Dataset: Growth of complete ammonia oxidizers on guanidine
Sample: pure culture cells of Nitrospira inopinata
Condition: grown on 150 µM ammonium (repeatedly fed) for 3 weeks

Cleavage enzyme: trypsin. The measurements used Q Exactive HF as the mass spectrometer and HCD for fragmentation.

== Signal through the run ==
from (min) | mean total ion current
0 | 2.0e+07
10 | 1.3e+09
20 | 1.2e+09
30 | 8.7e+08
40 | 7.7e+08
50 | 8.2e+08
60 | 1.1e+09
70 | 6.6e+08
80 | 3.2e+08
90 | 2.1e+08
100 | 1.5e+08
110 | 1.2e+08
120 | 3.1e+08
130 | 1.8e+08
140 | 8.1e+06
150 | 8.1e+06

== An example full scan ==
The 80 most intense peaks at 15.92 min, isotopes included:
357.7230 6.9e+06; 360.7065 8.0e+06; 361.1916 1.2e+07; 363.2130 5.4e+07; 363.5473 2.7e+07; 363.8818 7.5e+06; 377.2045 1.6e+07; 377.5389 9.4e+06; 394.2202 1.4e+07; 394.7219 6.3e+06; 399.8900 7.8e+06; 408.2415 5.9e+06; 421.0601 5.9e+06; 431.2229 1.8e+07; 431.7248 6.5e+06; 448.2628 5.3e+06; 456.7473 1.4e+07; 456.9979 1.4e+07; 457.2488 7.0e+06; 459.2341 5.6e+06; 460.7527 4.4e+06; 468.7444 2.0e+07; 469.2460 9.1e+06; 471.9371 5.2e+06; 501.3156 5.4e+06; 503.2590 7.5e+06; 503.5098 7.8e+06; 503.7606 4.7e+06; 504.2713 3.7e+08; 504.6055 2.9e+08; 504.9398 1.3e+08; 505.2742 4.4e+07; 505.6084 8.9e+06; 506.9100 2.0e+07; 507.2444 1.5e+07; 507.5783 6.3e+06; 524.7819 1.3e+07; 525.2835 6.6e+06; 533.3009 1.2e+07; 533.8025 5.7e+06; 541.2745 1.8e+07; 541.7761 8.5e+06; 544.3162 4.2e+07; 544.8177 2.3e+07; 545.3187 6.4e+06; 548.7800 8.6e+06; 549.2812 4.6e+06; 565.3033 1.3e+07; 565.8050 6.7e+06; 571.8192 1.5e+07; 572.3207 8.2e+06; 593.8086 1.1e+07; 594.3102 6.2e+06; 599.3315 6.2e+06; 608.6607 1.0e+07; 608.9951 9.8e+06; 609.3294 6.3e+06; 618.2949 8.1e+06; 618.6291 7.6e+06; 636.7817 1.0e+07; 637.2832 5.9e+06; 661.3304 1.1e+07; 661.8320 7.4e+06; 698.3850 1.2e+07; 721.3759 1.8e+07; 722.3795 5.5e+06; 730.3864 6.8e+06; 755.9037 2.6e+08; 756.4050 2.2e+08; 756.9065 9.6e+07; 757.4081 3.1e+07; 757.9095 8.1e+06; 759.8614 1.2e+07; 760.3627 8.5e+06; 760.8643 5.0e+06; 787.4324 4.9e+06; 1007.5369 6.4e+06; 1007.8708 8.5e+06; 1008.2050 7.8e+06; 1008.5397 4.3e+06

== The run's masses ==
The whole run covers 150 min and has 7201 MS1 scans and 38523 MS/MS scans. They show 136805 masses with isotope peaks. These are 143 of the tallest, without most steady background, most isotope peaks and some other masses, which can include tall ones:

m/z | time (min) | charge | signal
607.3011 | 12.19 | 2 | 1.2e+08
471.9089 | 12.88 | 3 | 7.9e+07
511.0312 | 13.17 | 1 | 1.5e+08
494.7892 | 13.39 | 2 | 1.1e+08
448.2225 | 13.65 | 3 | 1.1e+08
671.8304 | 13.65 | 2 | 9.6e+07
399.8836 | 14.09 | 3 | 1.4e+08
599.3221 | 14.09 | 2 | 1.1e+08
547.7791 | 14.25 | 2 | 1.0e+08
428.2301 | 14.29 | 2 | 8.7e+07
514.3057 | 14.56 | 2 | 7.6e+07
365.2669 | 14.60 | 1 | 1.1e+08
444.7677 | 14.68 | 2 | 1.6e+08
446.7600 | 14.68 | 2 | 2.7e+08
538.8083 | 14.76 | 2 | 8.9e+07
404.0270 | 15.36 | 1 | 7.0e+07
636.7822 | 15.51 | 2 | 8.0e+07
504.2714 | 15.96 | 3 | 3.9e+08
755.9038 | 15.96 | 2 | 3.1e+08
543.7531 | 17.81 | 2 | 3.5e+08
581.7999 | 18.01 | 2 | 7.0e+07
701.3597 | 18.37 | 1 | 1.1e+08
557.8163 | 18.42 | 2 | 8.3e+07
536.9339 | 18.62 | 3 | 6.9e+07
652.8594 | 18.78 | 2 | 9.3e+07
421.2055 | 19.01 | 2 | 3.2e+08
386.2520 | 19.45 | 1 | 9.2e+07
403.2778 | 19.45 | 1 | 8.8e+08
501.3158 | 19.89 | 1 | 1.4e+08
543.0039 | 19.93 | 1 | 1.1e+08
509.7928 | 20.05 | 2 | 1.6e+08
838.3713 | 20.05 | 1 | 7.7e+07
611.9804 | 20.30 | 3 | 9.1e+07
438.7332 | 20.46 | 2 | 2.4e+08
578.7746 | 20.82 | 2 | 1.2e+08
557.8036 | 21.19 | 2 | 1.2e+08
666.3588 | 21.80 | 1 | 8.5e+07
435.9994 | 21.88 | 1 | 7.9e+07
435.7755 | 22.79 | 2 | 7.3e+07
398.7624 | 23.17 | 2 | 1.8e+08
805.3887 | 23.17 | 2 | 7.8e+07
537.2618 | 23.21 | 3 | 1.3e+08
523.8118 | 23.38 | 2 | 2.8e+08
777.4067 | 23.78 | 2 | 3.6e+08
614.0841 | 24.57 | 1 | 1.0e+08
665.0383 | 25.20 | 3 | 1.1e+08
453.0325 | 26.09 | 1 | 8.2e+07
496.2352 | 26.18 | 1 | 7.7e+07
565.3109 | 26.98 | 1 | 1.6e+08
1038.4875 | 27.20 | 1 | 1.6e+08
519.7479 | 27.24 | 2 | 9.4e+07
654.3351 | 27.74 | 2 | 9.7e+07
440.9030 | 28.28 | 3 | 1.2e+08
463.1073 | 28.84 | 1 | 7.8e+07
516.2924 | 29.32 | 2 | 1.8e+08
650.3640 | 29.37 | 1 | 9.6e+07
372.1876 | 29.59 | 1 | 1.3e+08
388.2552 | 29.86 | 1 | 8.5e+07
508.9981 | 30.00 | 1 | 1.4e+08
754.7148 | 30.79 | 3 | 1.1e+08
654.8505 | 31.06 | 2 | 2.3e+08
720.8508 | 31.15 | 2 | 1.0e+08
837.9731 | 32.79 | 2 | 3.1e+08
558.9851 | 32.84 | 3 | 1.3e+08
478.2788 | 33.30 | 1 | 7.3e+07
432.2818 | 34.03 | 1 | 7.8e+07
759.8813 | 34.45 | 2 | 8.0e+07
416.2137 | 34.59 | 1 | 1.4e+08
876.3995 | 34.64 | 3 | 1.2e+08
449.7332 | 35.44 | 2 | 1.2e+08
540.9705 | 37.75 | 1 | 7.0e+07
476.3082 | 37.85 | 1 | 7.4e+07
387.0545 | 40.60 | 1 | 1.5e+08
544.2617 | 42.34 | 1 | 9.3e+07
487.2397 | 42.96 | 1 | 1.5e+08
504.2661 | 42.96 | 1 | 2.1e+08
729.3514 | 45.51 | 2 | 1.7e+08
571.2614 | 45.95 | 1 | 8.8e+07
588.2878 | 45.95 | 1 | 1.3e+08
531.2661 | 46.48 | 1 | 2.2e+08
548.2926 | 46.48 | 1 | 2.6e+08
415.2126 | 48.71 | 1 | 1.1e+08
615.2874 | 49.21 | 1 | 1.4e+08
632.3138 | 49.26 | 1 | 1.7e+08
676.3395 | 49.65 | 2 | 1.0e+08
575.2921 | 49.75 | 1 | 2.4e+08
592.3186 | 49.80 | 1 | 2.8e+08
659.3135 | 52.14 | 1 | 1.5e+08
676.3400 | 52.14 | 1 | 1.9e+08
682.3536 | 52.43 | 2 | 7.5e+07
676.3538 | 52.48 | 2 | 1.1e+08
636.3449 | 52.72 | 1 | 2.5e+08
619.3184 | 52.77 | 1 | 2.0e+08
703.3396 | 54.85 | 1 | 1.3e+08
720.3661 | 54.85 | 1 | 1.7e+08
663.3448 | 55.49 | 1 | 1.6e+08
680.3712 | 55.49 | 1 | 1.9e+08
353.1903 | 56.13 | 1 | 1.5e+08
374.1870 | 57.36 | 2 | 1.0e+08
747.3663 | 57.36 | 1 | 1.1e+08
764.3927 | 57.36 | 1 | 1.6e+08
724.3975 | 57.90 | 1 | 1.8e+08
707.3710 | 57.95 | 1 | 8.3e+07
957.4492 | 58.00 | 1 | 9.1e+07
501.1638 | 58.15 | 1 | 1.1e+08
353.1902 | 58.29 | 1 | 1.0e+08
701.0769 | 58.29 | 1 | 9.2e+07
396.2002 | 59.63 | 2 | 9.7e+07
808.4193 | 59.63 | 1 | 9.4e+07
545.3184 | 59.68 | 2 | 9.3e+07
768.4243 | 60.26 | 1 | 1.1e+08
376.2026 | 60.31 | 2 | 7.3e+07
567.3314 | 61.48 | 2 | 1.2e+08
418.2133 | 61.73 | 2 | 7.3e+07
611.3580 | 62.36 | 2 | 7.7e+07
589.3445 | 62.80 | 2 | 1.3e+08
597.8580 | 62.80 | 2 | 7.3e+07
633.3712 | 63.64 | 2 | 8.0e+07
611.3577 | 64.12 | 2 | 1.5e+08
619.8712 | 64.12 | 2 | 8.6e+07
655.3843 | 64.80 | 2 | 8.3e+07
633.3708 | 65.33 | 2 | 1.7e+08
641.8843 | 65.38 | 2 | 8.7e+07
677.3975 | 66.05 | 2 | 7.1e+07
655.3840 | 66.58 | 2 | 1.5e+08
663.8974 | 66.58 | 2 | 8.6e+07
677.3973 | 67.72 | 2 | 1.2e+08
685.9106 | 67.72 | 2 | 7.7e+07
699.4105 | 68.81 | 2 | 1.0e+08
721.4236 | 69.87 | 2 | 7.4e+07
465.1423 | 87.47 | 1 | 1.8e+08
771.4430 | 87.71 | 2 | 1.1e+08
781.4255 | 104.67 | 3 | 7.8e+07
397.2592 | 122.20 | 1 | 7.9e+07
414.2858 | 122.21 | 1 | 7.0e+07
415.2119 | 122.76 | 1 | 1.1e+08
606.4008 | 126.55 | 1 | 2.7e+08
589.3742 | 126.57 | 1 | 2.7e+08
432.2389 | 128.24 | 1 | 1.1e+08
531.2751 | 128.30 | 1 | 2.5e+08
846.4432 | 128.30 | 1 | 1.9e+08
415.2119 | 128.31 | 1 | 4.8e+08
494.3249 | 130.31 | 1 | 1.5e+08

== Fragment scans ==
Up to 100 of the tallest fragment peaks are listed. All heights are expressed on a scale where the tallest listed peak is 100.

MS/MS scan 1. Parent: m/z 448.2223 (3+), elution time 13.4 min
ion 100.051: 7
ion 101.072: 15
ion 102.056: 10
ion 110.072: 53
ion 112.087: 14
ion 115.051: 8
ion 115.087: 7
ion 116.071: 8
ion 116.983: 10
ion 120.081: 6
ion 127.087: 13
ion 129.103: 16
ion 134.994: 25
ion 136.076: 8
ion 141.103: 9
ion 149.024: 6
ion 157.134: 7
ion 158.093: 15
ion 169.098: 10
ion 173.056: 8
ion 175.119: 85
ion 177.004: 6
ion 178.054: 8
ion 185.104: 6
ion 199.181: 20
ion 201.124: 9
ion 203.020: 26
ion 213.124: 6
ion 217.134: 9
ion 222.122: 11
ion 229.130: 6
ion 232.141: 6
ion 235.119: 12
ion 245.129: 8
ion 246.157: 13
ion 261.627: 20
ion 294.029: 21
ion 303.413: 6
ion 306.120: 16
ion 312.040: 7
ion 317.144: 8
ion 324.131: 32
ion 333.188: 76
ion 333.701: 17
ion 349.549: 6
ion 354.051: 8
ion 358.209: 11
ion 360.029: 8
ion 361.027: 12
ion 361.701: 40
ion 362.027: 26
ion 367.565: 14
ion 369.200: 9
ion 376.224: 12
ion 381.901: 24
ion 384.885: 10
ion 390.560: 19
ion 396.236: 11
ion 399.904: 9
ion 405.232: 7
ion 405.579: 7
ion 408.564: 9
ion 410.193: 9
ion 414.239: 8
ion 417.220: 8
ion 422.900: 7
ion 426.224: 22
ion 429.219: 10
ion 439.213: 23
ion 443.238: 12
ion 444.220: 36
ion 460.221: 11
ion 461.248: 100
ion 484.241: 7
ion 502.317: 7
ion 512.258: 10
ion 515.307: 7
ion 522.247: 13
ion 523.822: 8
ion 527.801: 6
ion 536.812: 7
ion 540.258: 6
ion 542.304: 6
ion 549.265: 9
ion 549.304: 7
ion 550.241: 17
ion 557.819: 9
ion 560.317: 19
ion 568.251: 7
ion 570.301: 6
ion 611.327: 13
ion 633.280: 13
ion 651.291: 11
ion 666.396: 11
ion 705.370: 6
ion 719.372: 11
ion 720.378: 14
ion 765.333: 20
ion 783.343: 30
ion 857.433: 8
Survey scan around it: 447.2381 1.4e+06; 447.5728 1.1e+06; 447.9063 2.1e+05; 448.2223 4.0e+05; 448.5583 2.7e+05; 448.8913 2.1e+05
Candidates, best first:
1) EGHPFTNVQSAR, probability 0.99
What each peak is: y1 +R 175.12; y2 +A 246.16; y3 +S 333.19; y4 +Q 461.25; y5 +V 560.32; b3 +EGH 324.13; b5 +PF 568.25; b7 +TN 783.34; y1-NH3 158.09; y2-NH3 229.13; y4-H2O 443.24; y4-NH3 444.22; y4-H2O²⁺ 222.12; y5-H2O 542.30; b3-H2O 306.12; b5-H2O 550.24; b6-H2O 651.29; b7-H2O 765.33; a1 102.06; a5 540.26; internal-PF-CO 217.13; internal-HP 235.12; internal-PF 245.13; internal-GHPF 439.21; internal-PFTN 460.22; immonium Q 101.07; immonium H 110.07; immonium R-NH3 112.09; immonium F 120.08

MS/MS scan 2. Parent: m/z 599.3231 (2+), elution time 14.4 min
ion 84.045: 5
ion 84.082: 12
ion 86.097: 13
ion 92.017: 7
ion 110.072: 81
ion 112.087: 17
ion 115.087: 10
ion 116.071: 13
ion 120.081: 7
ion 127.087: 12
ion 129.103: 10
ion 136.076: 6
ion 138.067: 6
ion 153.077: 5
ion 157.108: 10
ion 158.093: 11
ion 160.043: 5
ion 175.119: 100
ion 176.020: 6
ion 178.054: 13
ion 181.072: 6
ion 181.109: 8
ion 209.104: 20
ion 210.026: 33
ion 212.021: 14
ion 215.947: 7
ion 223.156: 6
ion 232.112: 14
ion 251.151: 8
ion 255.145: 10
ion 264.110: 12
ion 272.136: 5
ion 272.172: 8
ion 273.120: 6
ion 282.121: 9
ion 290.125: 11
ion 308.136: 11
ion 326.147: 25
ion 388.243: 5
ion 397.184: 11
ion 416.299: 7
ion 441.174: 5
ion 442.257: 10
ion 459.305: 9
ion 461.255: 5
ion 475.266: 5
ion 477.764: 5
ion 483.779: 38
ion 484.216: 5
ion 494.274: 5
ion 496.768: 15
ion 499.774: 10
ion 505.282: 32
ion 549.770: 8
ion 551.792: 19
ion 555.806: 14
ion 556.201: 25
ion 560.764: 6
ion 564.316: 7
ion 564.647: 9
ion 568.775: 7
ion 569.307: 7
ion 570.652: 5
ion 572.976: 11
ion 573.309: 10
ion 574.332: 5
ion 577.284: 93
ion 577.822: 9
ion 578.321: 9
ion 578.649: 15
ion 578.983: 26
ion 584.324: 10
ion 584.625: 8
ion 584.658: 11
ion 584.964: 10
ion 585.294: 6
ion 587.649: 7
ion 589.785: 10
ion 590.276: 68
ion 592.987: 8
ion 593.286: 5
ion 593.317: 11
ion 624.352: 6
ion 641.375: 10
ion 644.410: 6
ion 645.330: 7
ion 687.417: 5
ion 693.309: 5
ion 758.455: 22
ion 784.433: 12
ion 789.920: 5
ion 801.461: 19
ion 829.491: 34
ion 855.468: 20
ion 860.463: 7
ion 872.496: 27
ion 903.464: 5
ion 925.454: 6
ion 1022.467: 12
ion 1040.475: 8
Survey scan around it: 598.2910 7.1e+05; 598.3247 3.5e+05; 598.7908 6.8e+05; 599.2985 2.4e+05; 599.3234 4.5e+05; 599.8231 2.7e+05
Candidates, best first:
1) STHANLDK[Carbamyl]IR, probability 0.85
What each peak is: y1 +R 175.12; y3 +K[Carbamyl]I 459.31; y4 +D 574.33; y5 +L 687.42; y6 +N 801.46; y7 +A 872.50; y8²⁺ +H 505.28; y9²⁺ +T 555.81; b3 +STH 326.15; b4 +A 397.18; y1-H2O 157.11; y1-NH3 158.09; y6-NH3 784.43; y7-NH3 855.47; y8-NH3²⁺ 496.77; b3-H2O 308.14; immonium L/I 86.10; immonium H 110.07; immonium R-NH3 112.09

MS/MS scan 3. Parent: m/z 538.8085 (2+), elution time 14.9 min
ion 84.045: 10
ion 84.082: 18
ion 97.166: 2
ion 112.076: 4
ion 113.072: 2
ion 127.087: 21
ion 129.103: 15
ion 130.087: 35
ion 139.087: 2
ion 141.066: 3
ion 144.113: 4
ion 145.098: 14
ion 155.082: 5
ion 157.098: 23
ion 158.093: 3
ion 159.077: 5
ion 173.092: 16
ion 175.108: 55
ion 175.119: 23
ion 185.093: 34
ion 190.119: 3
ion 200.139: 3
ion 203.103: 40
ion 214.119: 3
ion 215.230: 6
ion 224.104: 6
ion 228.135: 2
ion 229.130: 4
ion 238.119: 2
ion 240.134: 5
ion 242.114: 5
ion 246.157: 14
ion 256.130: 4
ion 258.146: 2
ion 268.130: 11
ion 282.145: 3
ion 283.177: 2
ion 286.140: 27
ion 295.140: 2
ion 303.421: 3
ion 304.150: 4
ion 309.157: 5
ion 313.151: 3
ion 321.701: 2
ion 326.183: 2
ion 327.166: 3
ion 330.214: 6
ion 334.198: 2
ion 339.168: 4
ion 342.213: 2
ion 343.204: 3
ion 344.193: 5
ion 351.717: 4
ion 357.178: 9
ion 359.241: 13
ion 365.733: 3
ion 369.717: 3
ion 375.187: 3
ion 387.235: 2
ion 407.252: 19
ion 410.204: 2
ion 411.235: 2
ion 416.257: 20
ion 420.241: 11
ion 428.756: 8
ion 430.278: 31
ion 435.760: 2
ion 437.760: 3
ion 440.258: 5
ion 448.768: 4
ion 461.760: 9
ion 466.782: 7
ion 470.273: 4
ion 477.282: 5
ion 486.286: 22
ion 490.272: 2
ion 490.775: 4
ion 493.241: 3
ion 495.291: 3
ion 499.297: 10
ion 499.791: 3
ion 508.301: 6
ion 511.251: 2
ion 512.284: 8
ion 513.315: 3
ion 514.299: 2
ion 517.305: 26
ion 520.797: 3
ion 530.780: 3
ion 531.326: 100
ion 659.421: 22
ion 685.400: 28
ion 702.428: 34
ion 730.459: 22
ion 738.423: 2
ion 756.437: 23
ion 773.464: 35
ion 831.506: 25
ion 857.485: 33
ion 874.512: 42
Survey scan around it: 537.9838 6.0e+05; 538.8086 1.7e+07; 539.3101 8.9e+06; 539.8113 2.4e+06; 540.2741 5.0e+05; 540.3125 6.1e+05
Candidates, best first:
1) TTTAK[Carbamyl]TALAR, probability 0.90
What each peak is: y1 +R 175.12; y2 +A 246.16; y3 +L 359.24; y4 +A 430.28; y5 +T 531.33; y6 +K[Carbamyl] 702.43; y6²⁺ 351.72; y7 +A 773.46; y7²⁺ 387.24; y8 +T 874.51; y8²⁺ 437.76; b2 +TT 203.10; b3 +T 304.15; b4 +A 375.19; y1-NH3 158.09; y2-NH3 229.13; y3-NH3 342.21; y5-H2O 513.32; y5-NH3 514.30; y6-NH3 685.40; y6-NH3²⁺ 343.20; y7-NH3 756.44; y8-NH3 857.49; y8-H2O²⁺ 428.76; b2-H2O 185.09; b3-H2O 286.14; b4-H2O 357.18; a2 175.11; internal-TA-CO 145.10; internal-TA-H2O 155.08; internal-TA 173.09; internal-TAK[Carbamyl]-H2O 326.18; internal-TAK[Carbamyl] 344.19

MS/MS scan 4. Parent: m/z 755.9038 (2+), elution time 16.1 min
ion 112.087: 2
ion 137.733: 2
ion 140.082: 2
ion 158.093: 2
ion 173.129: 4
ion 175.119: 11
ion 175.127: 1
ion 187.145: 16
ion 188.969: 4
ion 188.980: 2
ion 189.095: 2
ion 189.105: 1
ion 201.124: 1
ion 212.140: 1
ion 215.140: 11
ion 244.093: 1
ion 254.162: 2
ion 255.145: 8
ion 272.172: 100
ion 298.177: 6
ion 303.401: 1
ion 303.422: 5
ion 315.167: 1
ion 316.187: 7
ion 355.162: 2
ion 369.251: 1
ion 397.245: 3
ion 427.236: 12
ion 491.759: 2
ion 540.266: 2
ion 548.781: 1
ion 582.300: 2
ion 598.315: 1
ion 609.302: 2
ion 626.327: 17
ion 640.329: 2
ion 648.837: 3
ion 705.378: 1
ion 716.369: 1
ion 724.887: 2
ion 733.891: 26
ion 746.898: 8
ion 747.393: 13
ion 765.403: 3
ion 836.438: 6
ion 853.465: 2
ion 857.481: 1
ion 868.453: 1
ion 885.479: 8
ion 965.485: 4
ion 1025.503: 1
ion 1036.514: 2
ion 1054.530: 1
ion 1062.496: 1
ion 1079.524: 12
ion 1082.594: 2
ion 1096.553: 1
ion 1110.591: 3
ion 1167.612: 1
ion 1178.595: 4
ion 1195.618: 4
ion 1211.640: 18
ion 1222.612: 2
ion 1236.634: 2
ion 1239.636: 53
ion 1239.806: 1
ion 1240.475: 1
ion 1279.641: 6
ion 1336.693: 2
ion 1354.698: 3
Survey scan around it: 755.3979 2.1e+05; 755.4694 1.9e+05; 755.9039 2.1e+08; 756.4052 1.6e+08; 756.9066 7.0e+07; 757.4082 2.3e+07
Candidates, best first:
1) TLTVNEARPQEPR, probability 0.99
What each peak is: y1 +R 175.12; y2 +P 272.17; y5 +PQE 626.33; y7 +AR 853.47; y7²⁺ 427.24; y8²⁺ +E 491.76; y9 +N 1096.55; y9²⁺ 548.78; y10 +V 1195.62; y10²⁺ 598.32; y11²⁺ +T 648.84; y12²⁺ +L 705.38; b2 +TL 215.14; b3 +T 316.19; b8 885.48; b10 +PQ 1110.59; b11 +E 1239.64; b12 +P 1336.69; y1-NH3 158.09; y2-H2O 254.16; y2-NH3 255.15; y5-NH3 609.30; y6-NH3 765.40; y7-NH3 836.44; y8-NH3 965.49; y9-NH3 1079.52; y9-NH3²⁺ 540.27; y10-NH3 1178.60; y11-NH3 1279.64; b3-H2O 298.18; b4-H2O 397.25; b6-H2O 640.33; b8-NH3 868.45; b11-NH3 1222.61; a2 187.15; a8 857.48; a10 1082.59; a11 1211.64; precursor-H2O²⁺ 746.90; precursor-NH3²⁺ 747.39; internal-TV-CO 173.13; internal-TV 201.12; internal-NE 244.09; internal-TVN 315.17; internal-PQE 355.16; immonium R-NH3 112.09

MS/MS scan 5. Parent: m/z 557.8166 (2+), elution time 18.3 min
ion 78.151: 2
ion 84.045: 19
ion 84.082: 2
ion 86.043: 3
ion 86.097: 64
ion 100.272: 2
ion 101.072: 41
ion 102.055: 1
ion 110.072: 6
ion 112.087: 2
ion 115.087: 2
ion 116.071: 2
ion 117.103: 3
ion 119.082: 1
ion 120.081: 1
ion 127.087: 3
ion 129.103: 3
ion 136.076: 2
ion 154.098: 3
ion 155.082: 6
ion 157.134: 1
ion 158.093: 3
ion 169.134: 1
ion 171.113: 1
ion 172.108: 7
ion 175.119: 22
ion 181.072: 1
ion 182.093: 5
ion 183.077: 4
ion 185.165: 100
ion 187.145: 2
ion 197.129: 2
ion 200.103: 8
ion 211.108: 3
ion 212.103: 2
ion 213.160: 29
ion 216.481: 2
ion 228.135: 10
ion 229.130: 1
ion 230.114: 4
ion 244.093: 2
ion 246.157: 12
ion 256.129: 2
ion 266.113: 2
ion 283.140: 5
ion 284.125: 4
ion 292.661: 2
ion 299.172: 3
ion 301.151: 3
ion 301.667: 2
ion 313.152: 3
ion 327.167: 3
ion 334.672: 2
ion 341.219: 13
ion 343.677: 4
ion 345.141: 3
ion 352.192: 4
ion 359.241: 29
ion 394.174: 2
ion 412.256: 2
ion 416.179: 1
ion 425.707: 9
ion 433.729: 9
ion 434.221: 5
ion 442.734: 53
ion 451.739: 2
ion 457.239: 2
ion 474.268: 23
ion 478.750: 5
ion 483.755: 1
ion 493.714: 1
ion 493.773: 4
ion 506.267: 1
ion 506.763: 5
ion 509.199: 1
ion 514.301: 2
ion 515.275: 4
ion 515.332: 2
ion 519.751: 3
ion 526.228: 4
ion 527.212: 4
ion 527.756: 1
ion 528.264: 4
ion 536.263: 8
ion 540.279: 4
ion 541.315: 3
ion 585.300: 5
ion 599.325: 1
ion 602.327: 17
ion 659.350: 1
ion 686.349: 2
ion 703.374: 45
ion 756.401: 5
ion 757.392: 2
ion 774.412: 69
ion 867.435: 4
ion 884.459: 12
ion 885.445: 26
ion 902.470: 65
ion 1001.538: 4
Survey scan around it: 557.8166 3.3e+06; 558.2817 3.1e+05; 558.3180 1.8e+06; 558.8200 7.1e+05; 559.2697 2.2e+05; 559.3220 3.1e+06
Candidates, best first:
1) LVQATQDLAR, probability 0.99
What each peak is: y1 +R 175.12; y2 +A 246.16; y3 +L 359.24; y4 +D 474.27; y5 +Q 602.33; y5²⁺ 301.67; y6 +T 703.37; y6²⁺ 352.19; y7 +A 774.41; y8 +Q 902.47; y8²⁺ 451.74; y9 +V 1001.54; b2 +LV 213.16; b3 +Q 341.22; b4 +A 412.26; y1-NH3 158.09; y2-NH3 229.13; y4-NH3 457.24; y5-NH3 585.30; y5-H2O²⁺ 292.66; y6-NH3 686.35; y6-NH3²⁺ 343.68; y7-NH3 757.39; y8-H2O 884.46; y8-NH3 885.45; y8-H2O²⁺ 442.73; a2 185.17; internal-QA-CO 172.11; internal-QA 200.10; internal-TQ-H2O 212.10; internal-VQ 228.14; internal-TQ 230.11; internal-QD 244.09; internal-QAT-H2O 283.14; internal-VQA 299.17; internal-QAT 301.15; internal-TQD 345.14; internal-ATQD 416.18; immonium Q-NH3 84.05; immonium L/I 86.10; immonium Q 101.07; immonium R-NH3 112.09

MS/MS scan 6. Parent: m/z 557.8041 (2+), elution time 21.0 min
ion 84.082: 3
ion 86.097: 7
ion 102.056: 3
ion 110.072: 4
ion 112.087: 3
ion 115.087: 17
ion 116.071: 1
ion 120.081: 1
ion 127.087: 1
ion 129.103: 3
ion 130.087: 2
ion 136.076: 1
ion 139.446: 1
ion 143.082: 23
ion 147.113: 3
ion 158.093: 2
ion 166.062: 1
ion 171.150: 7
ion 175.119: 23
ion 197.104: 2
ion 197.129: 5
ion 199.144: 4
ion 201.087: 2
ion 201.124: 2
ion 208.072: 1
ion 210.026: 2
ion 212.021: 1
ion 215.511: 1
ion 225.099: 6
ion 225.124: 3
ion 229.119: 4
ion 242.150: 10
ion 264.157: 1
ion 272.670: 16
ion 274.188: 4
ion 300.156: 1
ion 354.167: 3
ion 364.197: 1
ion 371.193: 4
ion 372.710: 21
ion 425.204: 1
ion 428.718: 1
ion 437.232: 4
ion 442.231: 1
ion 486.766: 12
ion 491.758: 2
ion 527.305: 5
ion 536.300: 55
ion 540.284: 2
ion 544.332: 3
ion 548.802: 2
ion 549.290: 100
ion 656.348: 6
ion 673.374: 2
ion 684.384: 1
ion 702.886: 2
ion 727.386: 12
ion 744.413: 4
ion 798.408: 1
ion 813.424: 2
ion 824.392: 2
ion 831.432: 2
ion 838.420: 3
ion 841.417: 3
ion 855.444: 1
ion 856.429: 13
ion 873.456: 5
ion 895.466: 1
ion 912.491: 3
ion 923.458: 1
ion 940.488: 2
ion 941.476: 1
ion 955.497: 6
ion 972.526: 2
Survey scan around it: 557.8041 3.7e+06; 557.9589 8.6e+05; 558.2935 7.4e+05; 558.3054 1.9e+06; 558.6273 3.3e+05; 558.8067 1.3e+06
Candidates, best first:
1) [Carbamyl]-VVEAENRVR, probability 0.85
What each peak is: y1 +R 175.12; y2 +V 274.19; y4 +NR 544.33; y4²⁺ 272.67; y5 +E 673.37; y6 +A 744.41; y6²⁺ 372.71; y7 +E 873.46; y7²⁺ 437.23; y8 +V 972.53; y8²⁺ 486.77; b1 +[Carbamyl]-V 143.08; b2 +V 242.15; b3 +E 371.19; b4 +A 442.23; b7 +ENR 841.42; b8 +V 940.49; y1-NH3 158.09; y4-NH3 527.31; y4-NH3²⁺ 264.16; y5-NH3 656.35; y6-NH3 727.39; y6-NH3²⁺ 364.20; y7-H2O 855.44; y7-NH3 856.43; y7-NH3²⁺ 428.72; y8-NH3 955.50; b7-NH3 824.39; b8-NH3 923.46; a1 115.09; a7 813.42; a8 912.49; precursor-H2O²⁺ 548.80; precursor-NH3²⁺ 549.29; internal-EA 201.09; internal-VE-CO 201.12; internal-VE 229.12; internal-VEA 300.16; immonium E 102.06; immonium R-NH3 112.09

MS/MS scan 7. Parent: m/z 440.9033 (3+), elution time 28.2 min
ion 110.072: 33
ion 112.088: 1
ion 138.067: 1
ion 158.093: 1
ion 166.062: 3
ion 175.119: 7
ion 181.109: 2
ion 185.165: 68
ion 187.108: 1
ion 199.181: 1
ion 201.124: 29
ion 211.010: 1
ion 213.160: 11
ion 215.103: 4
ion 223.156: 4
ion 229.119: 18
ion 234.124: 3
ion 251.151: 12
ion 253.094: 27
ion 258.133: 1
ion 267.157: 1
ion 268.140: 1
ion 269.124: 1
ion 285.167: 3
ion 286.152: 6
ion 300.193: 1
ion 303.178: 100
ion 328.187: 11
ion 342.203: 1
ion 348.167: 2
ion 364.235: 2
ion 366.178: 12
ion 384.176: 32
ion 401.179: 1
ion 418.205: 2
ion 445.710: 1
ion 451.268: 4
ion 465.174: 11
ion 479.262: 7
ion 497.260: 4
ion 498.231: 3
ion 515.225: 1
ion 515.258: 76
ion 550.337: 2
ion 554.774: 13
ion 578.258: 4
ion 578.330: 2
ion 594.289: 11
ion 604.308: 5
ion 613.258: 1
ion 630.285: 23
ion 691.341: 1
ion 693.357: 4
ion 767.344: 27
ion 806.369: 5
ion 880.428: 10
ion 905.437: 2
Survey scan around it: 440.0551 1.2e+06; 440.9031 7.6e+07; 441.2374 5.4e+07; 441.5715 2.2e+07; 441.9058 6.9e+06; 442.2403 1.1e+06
Candidates, best first:
1) LVDILHDPDQR, probability 0.99
What each peak is: y1 +R 175.12; y2 +Q 303.18; y3 +D 418.21; y4 +P 515.26; y4²⁺ 258.13; y5 +D 630.29; y6 +H 767.34; y6²⁺ 384.18; y7 +L 880.43; y8²⁺ +I 497.26; y9²⁺ +D 554.77; y10²⁺ +V 604.31; b2 +LV 213.16; b3 +D 328.19; y1-NH3 158.09; y2-H2O 285.17; y2-NH3 286.15; y3-NH3 401.18; y4-NH3 498.23; y5-NH3 613.26; a2 185.17; a3 300.19; internal-VD-CO 187.11; internal-DI-CO 201.12; internal-VD 215.10; internal-LH-CO 223.16; internal-DI 229.12; internal-LH 251.15; internal-HD 253.09; internal-DIL 342.20; internal-ILH 364.24; internal-LHD 366.18; internal-HDPD 465.17; internal-DILH 479.26; immonium H 110.07; immonium R-NH3 112.09

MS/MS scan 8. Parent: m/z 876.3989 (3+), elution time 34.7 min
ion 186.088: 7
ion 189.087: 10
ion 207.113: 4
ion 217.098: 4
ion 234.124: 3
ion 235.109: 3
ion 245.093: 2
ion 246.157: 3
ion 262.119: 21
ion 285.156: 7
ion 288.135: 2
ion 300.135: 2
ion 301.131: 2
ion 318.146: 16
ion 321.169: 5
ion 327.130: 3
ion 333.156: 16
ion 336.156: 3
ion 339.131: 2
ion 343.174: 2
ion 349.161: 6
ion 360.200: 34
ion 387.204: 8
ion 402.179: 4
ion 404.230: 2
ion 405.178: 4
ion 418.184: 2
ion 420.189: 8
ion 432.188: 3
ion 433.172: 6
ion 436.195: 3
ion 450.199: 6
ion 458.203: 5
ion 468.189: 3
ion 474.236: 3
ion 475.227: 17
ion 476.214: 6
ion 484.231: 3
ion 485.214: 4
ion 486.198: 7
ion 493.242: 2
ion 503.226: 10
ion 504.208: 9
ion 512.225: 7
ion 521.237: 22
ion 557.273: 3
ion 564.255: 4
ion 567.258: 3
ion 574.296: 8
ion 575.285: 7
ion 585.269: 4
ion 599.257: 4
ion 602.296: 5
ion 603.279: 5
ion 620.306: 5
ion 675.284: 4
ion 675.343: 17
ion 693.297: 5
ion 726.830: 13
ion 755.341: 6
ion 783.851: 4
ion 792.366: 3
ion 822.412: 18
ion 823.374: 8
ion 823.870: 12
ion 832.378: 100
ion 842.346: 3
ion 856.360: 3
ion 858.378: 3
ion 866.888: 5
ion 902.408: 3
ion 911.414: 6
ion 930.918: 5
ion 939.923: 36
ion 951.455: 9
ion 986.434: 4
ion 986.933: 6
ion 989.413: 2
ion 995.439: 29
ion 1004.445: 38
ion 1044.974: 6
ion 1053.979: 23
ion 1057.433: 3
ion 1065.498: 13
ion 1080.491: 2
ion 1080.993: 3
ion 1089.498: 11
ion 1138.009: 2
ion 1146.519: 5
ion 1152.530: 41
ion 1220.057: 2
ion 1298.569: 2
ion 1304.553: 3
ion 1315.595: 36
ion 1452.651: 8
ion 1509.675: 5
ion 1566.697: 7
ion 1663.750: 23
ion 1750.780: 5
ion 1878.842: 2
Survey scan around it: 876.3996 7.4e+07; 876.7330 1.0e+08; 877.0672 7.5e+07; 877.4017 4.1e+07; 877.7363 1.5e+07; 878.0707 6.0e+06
Candidates, best first:
1) TSFNAVEGASPGGHYSNEFTVDNAR, probability 0.99
What each peak is: y2 +AR 246.16; y3 +N 360.20; y4 +D 475.23; y5 +V 574.30; y6 +T 675.34; y7 +F 822.41; y8 +E 951.46; y9 +N 1065.50; y10 +S 1152.53; y11 +Y 1315.60; y12 +H 1452.65; y12²⁺ 726.83; y13 +G 1509.68; y13²⁺ 755.34; y14 +G 1566.70; y14²⁺ 783.85; y15 +P 1663.75; y15²⁺ 832.38; y16 +S 1750.78; y17²⁺ +A 911.41; y18 +G 1878.84; y18²⁺ 939.92; y19²⁺ +E 1004.45; y20²⁺ +V 1053.98; y21²⁺ +A 1089.50; y22²⁺ +N 1146.52; y23²⁺ +F 1220.06; b2 +TS 189.09; b3 +F 336.16; b4 +N 450.20; b5 +A 521.24; b6 +V 620.31; y3-NH3 343.17; y4-NH3 458.20; y5-NH3 557.27; y11-NH3 1298.57; y15-H2O²⁺ 823.37; y15-NH3²⁺ 823.87; y16-H2O²⁺ 866.89; y17-H2O²⁺ 902.41; y18-H2O²⁺ 930.92; y19-H2O²⁺ 995.44; y20-H2O²⁺ 1044.97; y21-H2O²⁺ 1080.49; y21-NH3²⁺ 1080.99; y22-NH3²⁺ 1138.01; b3-H2O 318.15; b4-H2O 432.19; b4-NH3 433.17; b5-H2O 503.23; b5-NH3 504.21; b6-H2O 602.30; b6-NH3 603.28; a5 493.24; internal-NA 186.09; internal-SF-CO 207.11; internal-SF-H2O 217.10; internal-FN-CO 234.12; internal-SF 235.11; internal-FN 262.12; internal-NAV 285.16; internal-HY 301.13; internal-FNA 333.16; internal-PGGH 349.16; internal-SFNA 420.19; internal-PGGHY 512.23; internal-PGGHYS 599.26

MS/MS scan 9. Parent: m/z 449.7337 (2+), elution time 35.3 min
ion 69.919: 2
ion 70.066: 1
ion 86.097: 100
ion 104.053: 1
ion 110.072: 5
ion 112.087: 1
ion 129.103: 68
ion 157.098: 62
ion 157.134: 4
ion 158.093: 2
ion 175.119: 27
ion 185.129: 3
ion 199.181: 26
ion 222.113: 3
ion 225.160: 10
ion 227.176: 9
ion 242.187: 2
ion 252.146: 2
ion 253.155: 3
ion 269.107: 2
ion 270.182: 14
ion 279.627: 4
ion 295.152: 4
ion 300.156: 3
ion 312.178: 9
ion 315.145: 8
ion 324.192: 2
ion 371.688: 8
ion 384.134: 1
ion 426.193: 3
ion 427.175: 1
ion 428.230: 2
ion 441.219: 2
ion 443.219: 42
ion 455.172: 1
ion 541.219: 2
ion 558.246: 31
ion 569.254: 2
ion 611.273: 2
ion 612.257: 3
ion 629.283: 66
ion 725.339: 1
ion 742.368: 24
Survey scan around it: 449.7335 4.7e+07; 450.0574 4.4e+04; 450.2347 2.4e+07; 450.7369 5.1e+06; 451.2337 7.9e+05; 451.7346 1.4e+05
Candidates, best first:
1) [Carbamyl]-LLADMHR, probability 0.85
What each peak is: y1 +R 175.12; y2 +H 312.18; y3 +M 443.22; y4 +D 558.25; y4²⁺ 279.63; y5 +A 629.28; y5²⁺ 315.15; y6 +L 742.37; y6²⁺ 371.69; b1 +[Carbamyl]-L 157.10; b2 +L 270.18; y1-NH3 158.09; y2-NH3 295.15; y3-NH3 426.19; y4-NH3 541.22; y5-H2O 611.27; y5-NH3 612.26; y6-NH3 725.34; a1 129.10; a2 242.19; precursor-NH3²⁺ 441.22; internal-LA-CO 157.13; internal-LA 185.13; internal-MH 269.11; internal-LAD 300.16; internal-DMH 384.13; internal-ADMH 455.17; immonium L/I 86.10; immonium M 104.05; immonium H 110.07; immonium R-NH3 112.09

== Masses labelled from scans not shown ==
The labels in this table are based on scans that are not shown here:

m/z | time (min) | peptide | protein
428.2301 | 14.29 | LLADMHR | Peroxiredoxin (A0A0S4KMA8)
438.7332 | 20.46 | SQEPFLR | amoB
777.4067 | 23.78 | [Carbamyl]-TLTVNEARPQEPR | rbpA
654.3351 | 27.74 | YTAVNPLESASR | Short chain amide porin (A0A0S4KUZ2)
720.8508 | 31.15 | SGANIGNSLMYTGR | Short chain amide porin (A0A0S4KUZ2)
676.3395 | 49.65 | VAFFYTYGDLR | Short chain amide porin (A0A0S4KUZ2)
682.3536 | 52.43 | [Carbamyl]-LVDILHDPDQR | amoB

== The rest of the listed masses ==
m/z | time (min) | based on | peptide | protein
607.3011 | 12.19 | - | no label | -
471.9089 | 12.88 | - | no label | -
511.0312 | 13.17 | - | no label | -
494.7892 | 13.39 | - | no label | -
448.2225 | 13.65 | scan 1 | EGHPFTNVQSAR | Lcl C-terminal domain-containing protein (A0A0S4KRZ4)
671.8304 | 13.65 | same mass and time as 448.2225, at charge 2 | EGHPFTNVQSAR | Lcl C-terminal domain-containing protein (A0A0S4KRZ4)
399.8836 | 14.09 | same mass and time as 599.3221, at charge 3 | STHANLDK[Carbamyl]IR | hao
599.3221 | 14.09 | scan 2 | STHANLDK[Carbamyl]IR | hao
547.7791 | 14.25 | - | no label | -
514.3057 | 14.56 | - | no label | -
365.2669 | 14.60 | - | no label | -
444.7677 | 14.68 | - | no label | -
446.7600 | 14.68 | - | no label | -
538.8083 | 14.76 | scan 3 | TTTAK[Carbamyl]TALAR | Putative ABC-type transport system, ATPase and permease component (A0A0S4KQ57)
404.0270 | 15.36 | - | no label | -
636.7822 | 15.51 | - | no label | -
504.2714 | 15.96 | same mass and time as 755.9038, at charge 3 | TLTVNEARPQEPR | rbpA
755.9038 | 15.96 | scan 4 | TLTVNEARPQEPR | rbpA
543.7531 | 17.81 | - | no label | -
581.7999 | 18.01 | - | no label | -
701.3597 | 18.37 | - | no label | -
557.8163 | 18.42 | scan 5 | LVQATQDLAR | ttgA
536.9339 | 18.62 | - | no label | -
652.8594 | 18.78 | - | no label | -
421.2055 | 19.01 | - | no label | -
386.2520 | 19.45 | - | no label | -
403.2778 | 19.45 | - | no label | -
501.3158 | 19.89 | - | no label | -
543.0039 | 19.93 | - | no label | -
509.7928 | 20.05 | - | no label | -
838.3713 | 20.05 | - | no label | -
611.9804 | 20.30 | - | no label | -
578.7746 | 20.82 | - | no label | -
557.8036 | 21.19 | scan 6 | [Carbamyl]-VVEAENRVR | Putative Efflux transporter, membrane fusion protein (A0A0S4KQK5)
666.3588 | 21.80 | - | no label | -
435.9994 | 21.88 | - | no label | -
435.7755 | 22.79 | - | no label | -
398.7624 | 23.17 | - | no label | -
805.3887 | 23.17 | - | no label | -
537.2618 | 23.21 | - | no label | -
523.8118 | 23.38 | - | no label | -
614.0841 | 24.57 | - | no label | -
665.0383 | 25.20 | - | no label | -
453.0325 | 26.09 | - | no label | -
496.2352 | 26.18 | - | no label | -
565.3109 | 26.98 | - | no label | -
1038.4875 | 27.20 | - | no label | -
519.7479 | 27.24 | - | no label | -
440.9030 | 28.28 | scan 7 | LVDILHDPDQR | amoB
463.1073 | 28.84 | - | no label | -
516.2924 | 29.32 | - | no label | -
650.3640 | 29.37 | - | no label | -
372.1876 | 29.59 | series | probably a PEG-type polymer or detergent, one of a series with steps of C2H4O | -
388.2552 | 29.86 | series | probably a PEG-type polymer or detergent, one of a series with steps of C2H4O | -
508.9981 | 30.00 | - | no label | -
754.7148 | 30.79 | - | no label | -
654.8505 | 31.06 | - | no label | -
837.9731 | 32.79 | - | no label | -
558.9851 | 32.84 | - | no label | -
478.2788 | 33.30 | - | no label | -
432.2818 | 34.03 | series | probably a PEG-type polymer or detergent, one of a series with steps of C2H4O | -
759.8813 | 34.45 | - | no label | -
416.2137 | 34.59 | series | probably a PEG-type polymer or detergent, one of a series with steps of C2H4O | -
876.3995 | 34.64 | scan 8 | TSFNAVEGASPGGHYSNEFTVDNAR | Short chain amide porin (A0A0S4KUZ2)
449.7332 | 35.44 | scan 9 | [Carbamyl]-LLADMHR | Peroxiredoxin (A0A0S4KMA8)
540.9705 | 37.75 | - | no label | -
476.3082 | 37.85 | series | probably a PEG-type polymer or detergent, one of a series with steps of C2H4O | -
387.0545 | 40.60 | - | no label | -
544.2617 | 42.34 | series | probably a PEG-type polymer or detergent, one of a series with steps of C2H4O | -
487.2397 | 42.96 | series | probably a PEG-type polymer or detergent, one of a series with steps of C2H4O | -
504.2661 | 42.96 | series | probably a PEG-type polymer or detergent, one of a series with steps of C2H4O | -
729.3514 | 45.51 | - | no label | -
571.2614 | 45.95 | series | probably a PEG-type polymer or detergent, one of a series with steps of C2H4O | -
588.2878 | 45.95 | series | probably a PEG-type polymer or detergent, one of a series with steps of C2H4O | -
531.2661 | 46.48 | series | probably a PEG-type polymer or detergent, one of a series with steps of C2H4O | -
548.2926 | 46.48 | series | probably a PEG-type polymer or detergent, one of a series with steps of C2H4O | -
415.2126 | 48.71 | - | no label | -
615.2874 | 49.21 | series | probably a PEG-type polymer or detergent, one of a series with steps of C2H4O | -
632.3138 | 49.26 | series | probably a PEG-type polymer or detergent, one of a series with steps of C2H4O | -
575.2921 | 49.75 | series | probably a PEG-type polymer or detergent, one of a series with steps of C2H4O | -
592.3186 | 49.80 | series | probably a PEG-type polymer or detergent, one of a series with steps of C2H4O | -
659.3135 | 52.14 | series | probably a PEG-type polymer or detergent, one of a series with steps of C2H4O | -
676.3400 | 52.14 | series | probably a PEG-type polymer or detergent, one of a series with steps of C2H4O | -
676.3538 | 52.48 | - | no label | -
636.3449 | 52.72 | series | probably a PEG-type polymer or detergent, one of a series with steps of C2H4O | -
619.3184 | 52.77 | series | probably a PEG-type polymer or detergent, one of a series with steps of C2H4O | -
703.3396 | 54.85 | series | probably a PEG-type polymer or detergent, one of a series with steps of C2H4O | -
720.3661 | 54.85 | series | probably a PEG-type polymer or detergent, one of a series with steps of C2H4O | -
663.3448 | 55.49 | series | probably a PEG-type polymer or detergent, one of a series with steps of C2H4O | -
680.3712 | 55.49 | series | probably a PEG-type polymer or detergent, one of a series with steps of C2H4O | -
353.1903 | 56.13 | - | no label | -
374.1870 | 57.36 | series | probably a PEG-type polymer or detergent, one of a series with steps of C2H4O | -
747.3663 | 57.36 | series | probably a PEG-type polymer or detergent, one of a series with steps of C2H4O | -
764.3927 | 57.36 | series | probably a PEG-type polymer or detergent, one of a series with steps of C2H4O | -
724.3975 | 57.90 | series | probably a PEG-type polymer or detergent, one of a series with steps of C2H4O | -
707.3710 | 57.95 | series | probably a PEG-type polymer or detergent, one of a series with steps of C2H4O | -
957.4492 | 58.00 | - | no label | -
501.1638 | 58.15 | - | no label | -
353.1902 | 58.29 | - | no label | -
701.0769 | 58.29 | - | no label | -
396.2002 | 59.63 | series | probably a PEG-type polymer or detergent, one of a series with steps of C2H4O | -
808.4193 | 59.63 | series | probably a PEG-type polymer or detergent, one of a series with steps of C2H4O | -
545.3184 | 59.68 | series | probably a PEG-type polymer or detergent, one of a series with steps of C2H4O | -
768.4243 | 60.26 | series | probably a PEG-type polymer or detergent, one of a series with steps of C2H4O | -
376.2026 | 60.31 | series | probably a PEG-type polymer or detergent, one of a series with steps of C2H4O | -
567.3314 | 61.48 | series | probably a PEG-type polymer or detergent, one of a series with steps of C2H4O | -
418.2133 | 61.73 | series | probably a PEG-type polymer or detergent, one of a series with steps of C2H4O | -
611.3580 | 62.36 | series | probably a PEG-type polymer or detergent, one of a series with steps of C2H4O | -
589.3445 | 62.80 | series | probably a PEG-type polymer or detergent, one of a series with steps of C2H4O | -
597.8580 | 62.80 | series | probably a PEG-type polymer or detergent, one of a series with steps of C2H4O | -
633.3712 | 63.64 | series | probably a PEG-type polymer or detergent, one of a series with steps of C2H4O | -
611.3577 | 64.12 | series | probably a PEG-type polymer or detergent, one of a series with steps of C2H4O | -
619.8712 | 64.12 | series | probably a PEG-type polymer or detergent, one of a series with steps of C2H4O | -
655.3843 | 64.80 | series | probably a PEG-type polymer or detergent, one of a series with steps of C2H4O | -
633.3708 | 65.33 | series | probably a PEG-type polymer or detergent, one of a series with steps of C2H4O | -
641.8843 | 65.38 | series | probably a PEG-type polymer or detergent, one of a series with steps of C2H4O | -
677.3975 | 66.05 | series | probably a PEG-type polymer or detergent, one of a series with steps of C2H4O | -
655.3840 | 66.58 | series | probably a PEG-type polymer or detergent, one of a series with steps of C2H4O | -
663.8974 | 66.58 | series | probably a PEG-type polymer or detergent, one of a series with steps of C2H4O | -
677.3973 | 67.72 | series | probably a PEG-type polymer or detergent, one of a series with steps of C2H4O | -
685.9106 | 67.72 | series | probably a PEG-type polymer or detergent, one of a series with steps of C2H4O | -
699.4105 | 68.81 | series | probably a PEG-type polymer or detergent, one of a series with steps of C2H4O | -
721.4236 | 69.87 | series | probably a PEG-type polymer or detergent, one of a series with steps of C2H4O | -
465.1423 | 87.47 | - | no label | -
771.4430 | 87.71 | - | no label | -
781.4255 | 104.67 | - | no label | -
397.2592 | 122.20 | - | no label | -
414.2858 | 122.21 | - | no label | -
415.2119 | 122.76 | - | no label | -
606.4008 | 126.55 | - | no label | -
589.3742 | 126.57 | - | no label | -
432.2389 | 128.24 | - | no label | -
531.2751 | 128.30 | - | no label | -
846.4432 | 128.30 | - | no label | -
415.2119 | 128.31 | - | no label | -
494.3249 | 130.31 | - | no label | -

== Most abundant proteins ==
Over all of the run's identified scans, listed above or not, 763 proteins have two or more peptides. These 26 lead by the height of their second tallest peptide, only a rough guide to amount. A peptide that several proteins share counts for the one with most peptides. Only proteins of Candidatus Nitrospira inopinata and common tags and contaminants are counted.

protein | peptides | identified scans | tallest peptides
Putative RNA-binding protein RbpA (rbpA, A0A0S4KYE4, Candidatus Nitrospira) | 8 | 33 | 3.6e+08 2.3e+08 2.3e+07
Ammonia monooxygenase, subunit B (amoB, A0A0S4KWM9, Candidatus Nitrospira) | 23 | 56 | 2.4e+08 1.2e+08 6.3e+07
Short chain amide porin (NITINOP_2921, A0A0S4KUZ2, Candidatus Nitrospira) | 22 | 90 | 1.2e+08 1.0e+08 1.0e+08
Putative Efflux transporter, membrane fusion protein (NITINOP_0488, A0A0S4KQK5, Candidatus Nitrospira) | 22 | 40 | 1.2e+08 7.6e+07 4.8e+07
Methylamine utilization protein MauG (ccpA, A0A0S4KVN1, Candidatus Nitrospira) | 13 | 23 | 6.8e+07 6.2e+07 4.4e+07
Toluene efflux pump periplasmic linker protein TtgA (ttgA, A0A0S4KRY5, Candidatus Nitrospira) | 17 | 29 | 8.3e+07 6.0e+07 3.0e+07
Putative Outer membrane protein, OmpA/MotB family (NITINOP_3176, A0A0S4L0I5, Candidatus Nitrospira) | 18 | 40 | 4.4e+07 4.3e+07 4.0e+07
Putative ABC-type transport system, ATPase and permease component (NITINOP_0489, A0A0S4KQ57, Candidatus Nitrospira) | 14 | 25 | 8.9e+07 3.9e+07 2.2e+07
Nitrite oxidoreductase, alpha subunit (nxrA, A0A0S4KRS1, Candidatus Nitrospira) | 45 | 81 | 4.6e+07 3.8e+07 3.2e+07
Elongation factor Tu (tufB, A0A0S4KU72, Candidatus Nitrospira) | 11 | 16 | 4.8e+07 3.7e+07 1.2e+07
Plastocyanin-like domain-containing protein (NITINOP_0723, A0A0S4KVS0, Candidatus Nitrospira) | 41 | 92 | 4.0e+07 3.6e+07 3.2e+07
Hydroxylamine dehydrogenase (hao, A0A0S4KTM8, Candidatus Nitrospira) | 18 | 28 | 1.1e+08 3.6e+07 7.1e+06
Putative Iron(III) dicitrate transport protein FecA (NITINOP_1884, A0A0S4KUJ1, Candidatus Nitrospira) | 34 | 71 | 3.5e+07 3.4e+07 3.1e+07
Uncharacterized protein (NITINOP_1582, A0A0S4KTC6, Candidatus Nitrospira) | 27 | 44 | 4.8e+07 3.2e+07 2.7e+07
Putative Ferredoxin-NADP(+) reductase (NITINOP_2791, A0A0S4KTH1, Candidatus Nitrospira) | 14 | 23 | 3.3e+07 2.9e+07 1.4e+07
ATP citrate lyase, alpha subunit (aclA, A0A0S4KLD0, Candidatus Nitrospira) | 10 | 18 | 3.1e+07 2.9e+07 1.0e+07
Protogloblin ApPgb (NITINOP_1476, A0A0S4KPT6, Candidatus Nitrospira) | 8 | 16 | 3.6e+07 2.6e+07 3.3e+06
Putative Vitamin B12 transporter BtuB (NITINOP_2550, A0A0S4L0I7, Candidatus Nitrospira) | 34 | 62 | 2.6e+07 2.5e+07 2.4e+07
Peroxiredoxin (NITINOP_0519, A0A0S4KMA8, Candidatus Nitrospira) | 4 | 10 | 1.2e+08 2.5e+07 2.1e+06
Keratin, type I cytoskeletal 9 (KRT9, P35527, Homo sapiens), a common contaminant | 22 | 42 | 3.6e+07 2.4e+07 1.2e+07
Cysteine desulfurase IscS (iscS, A0A0S4KQP1, Candidatus Nitrospira) | 13 | 20 | 2.7e+07 2.4e+07 2.0e+07
Trypsin (P00761, Sus scrofa), a common contaminant | 4 | 12 | 3.9e+07 2.4e+07 8.2e+06
RsbT co-antagonist protein RsbRD N-terminal domain-containing protein (NITINOP_2676, A0A0S4KW83, Candidatus Nitrospira) | 8 | 12 | 4.8e+07 2.3e+07 8.8e+06
Hemerythrin-like domain-containing protein (NITINOP_0167, A0A0S4KLA6, Candidatus Nitrospira) | 17 | 37 | 4.3e+07 2.2e+07 2.0e+07
Uncharacterized protein (NITINOP_0868, A0A0S4KN20, Candidatus Nitrospira) | 9 | 21 | 2.6e+07 2.2e+07 5.0e+06
Serine protease (NITINOP_1488, A0A0S4KRT8, Candidatus Nitrospira) | 21 | 41 | 2.6e+07 2.1e+07 2.0e+07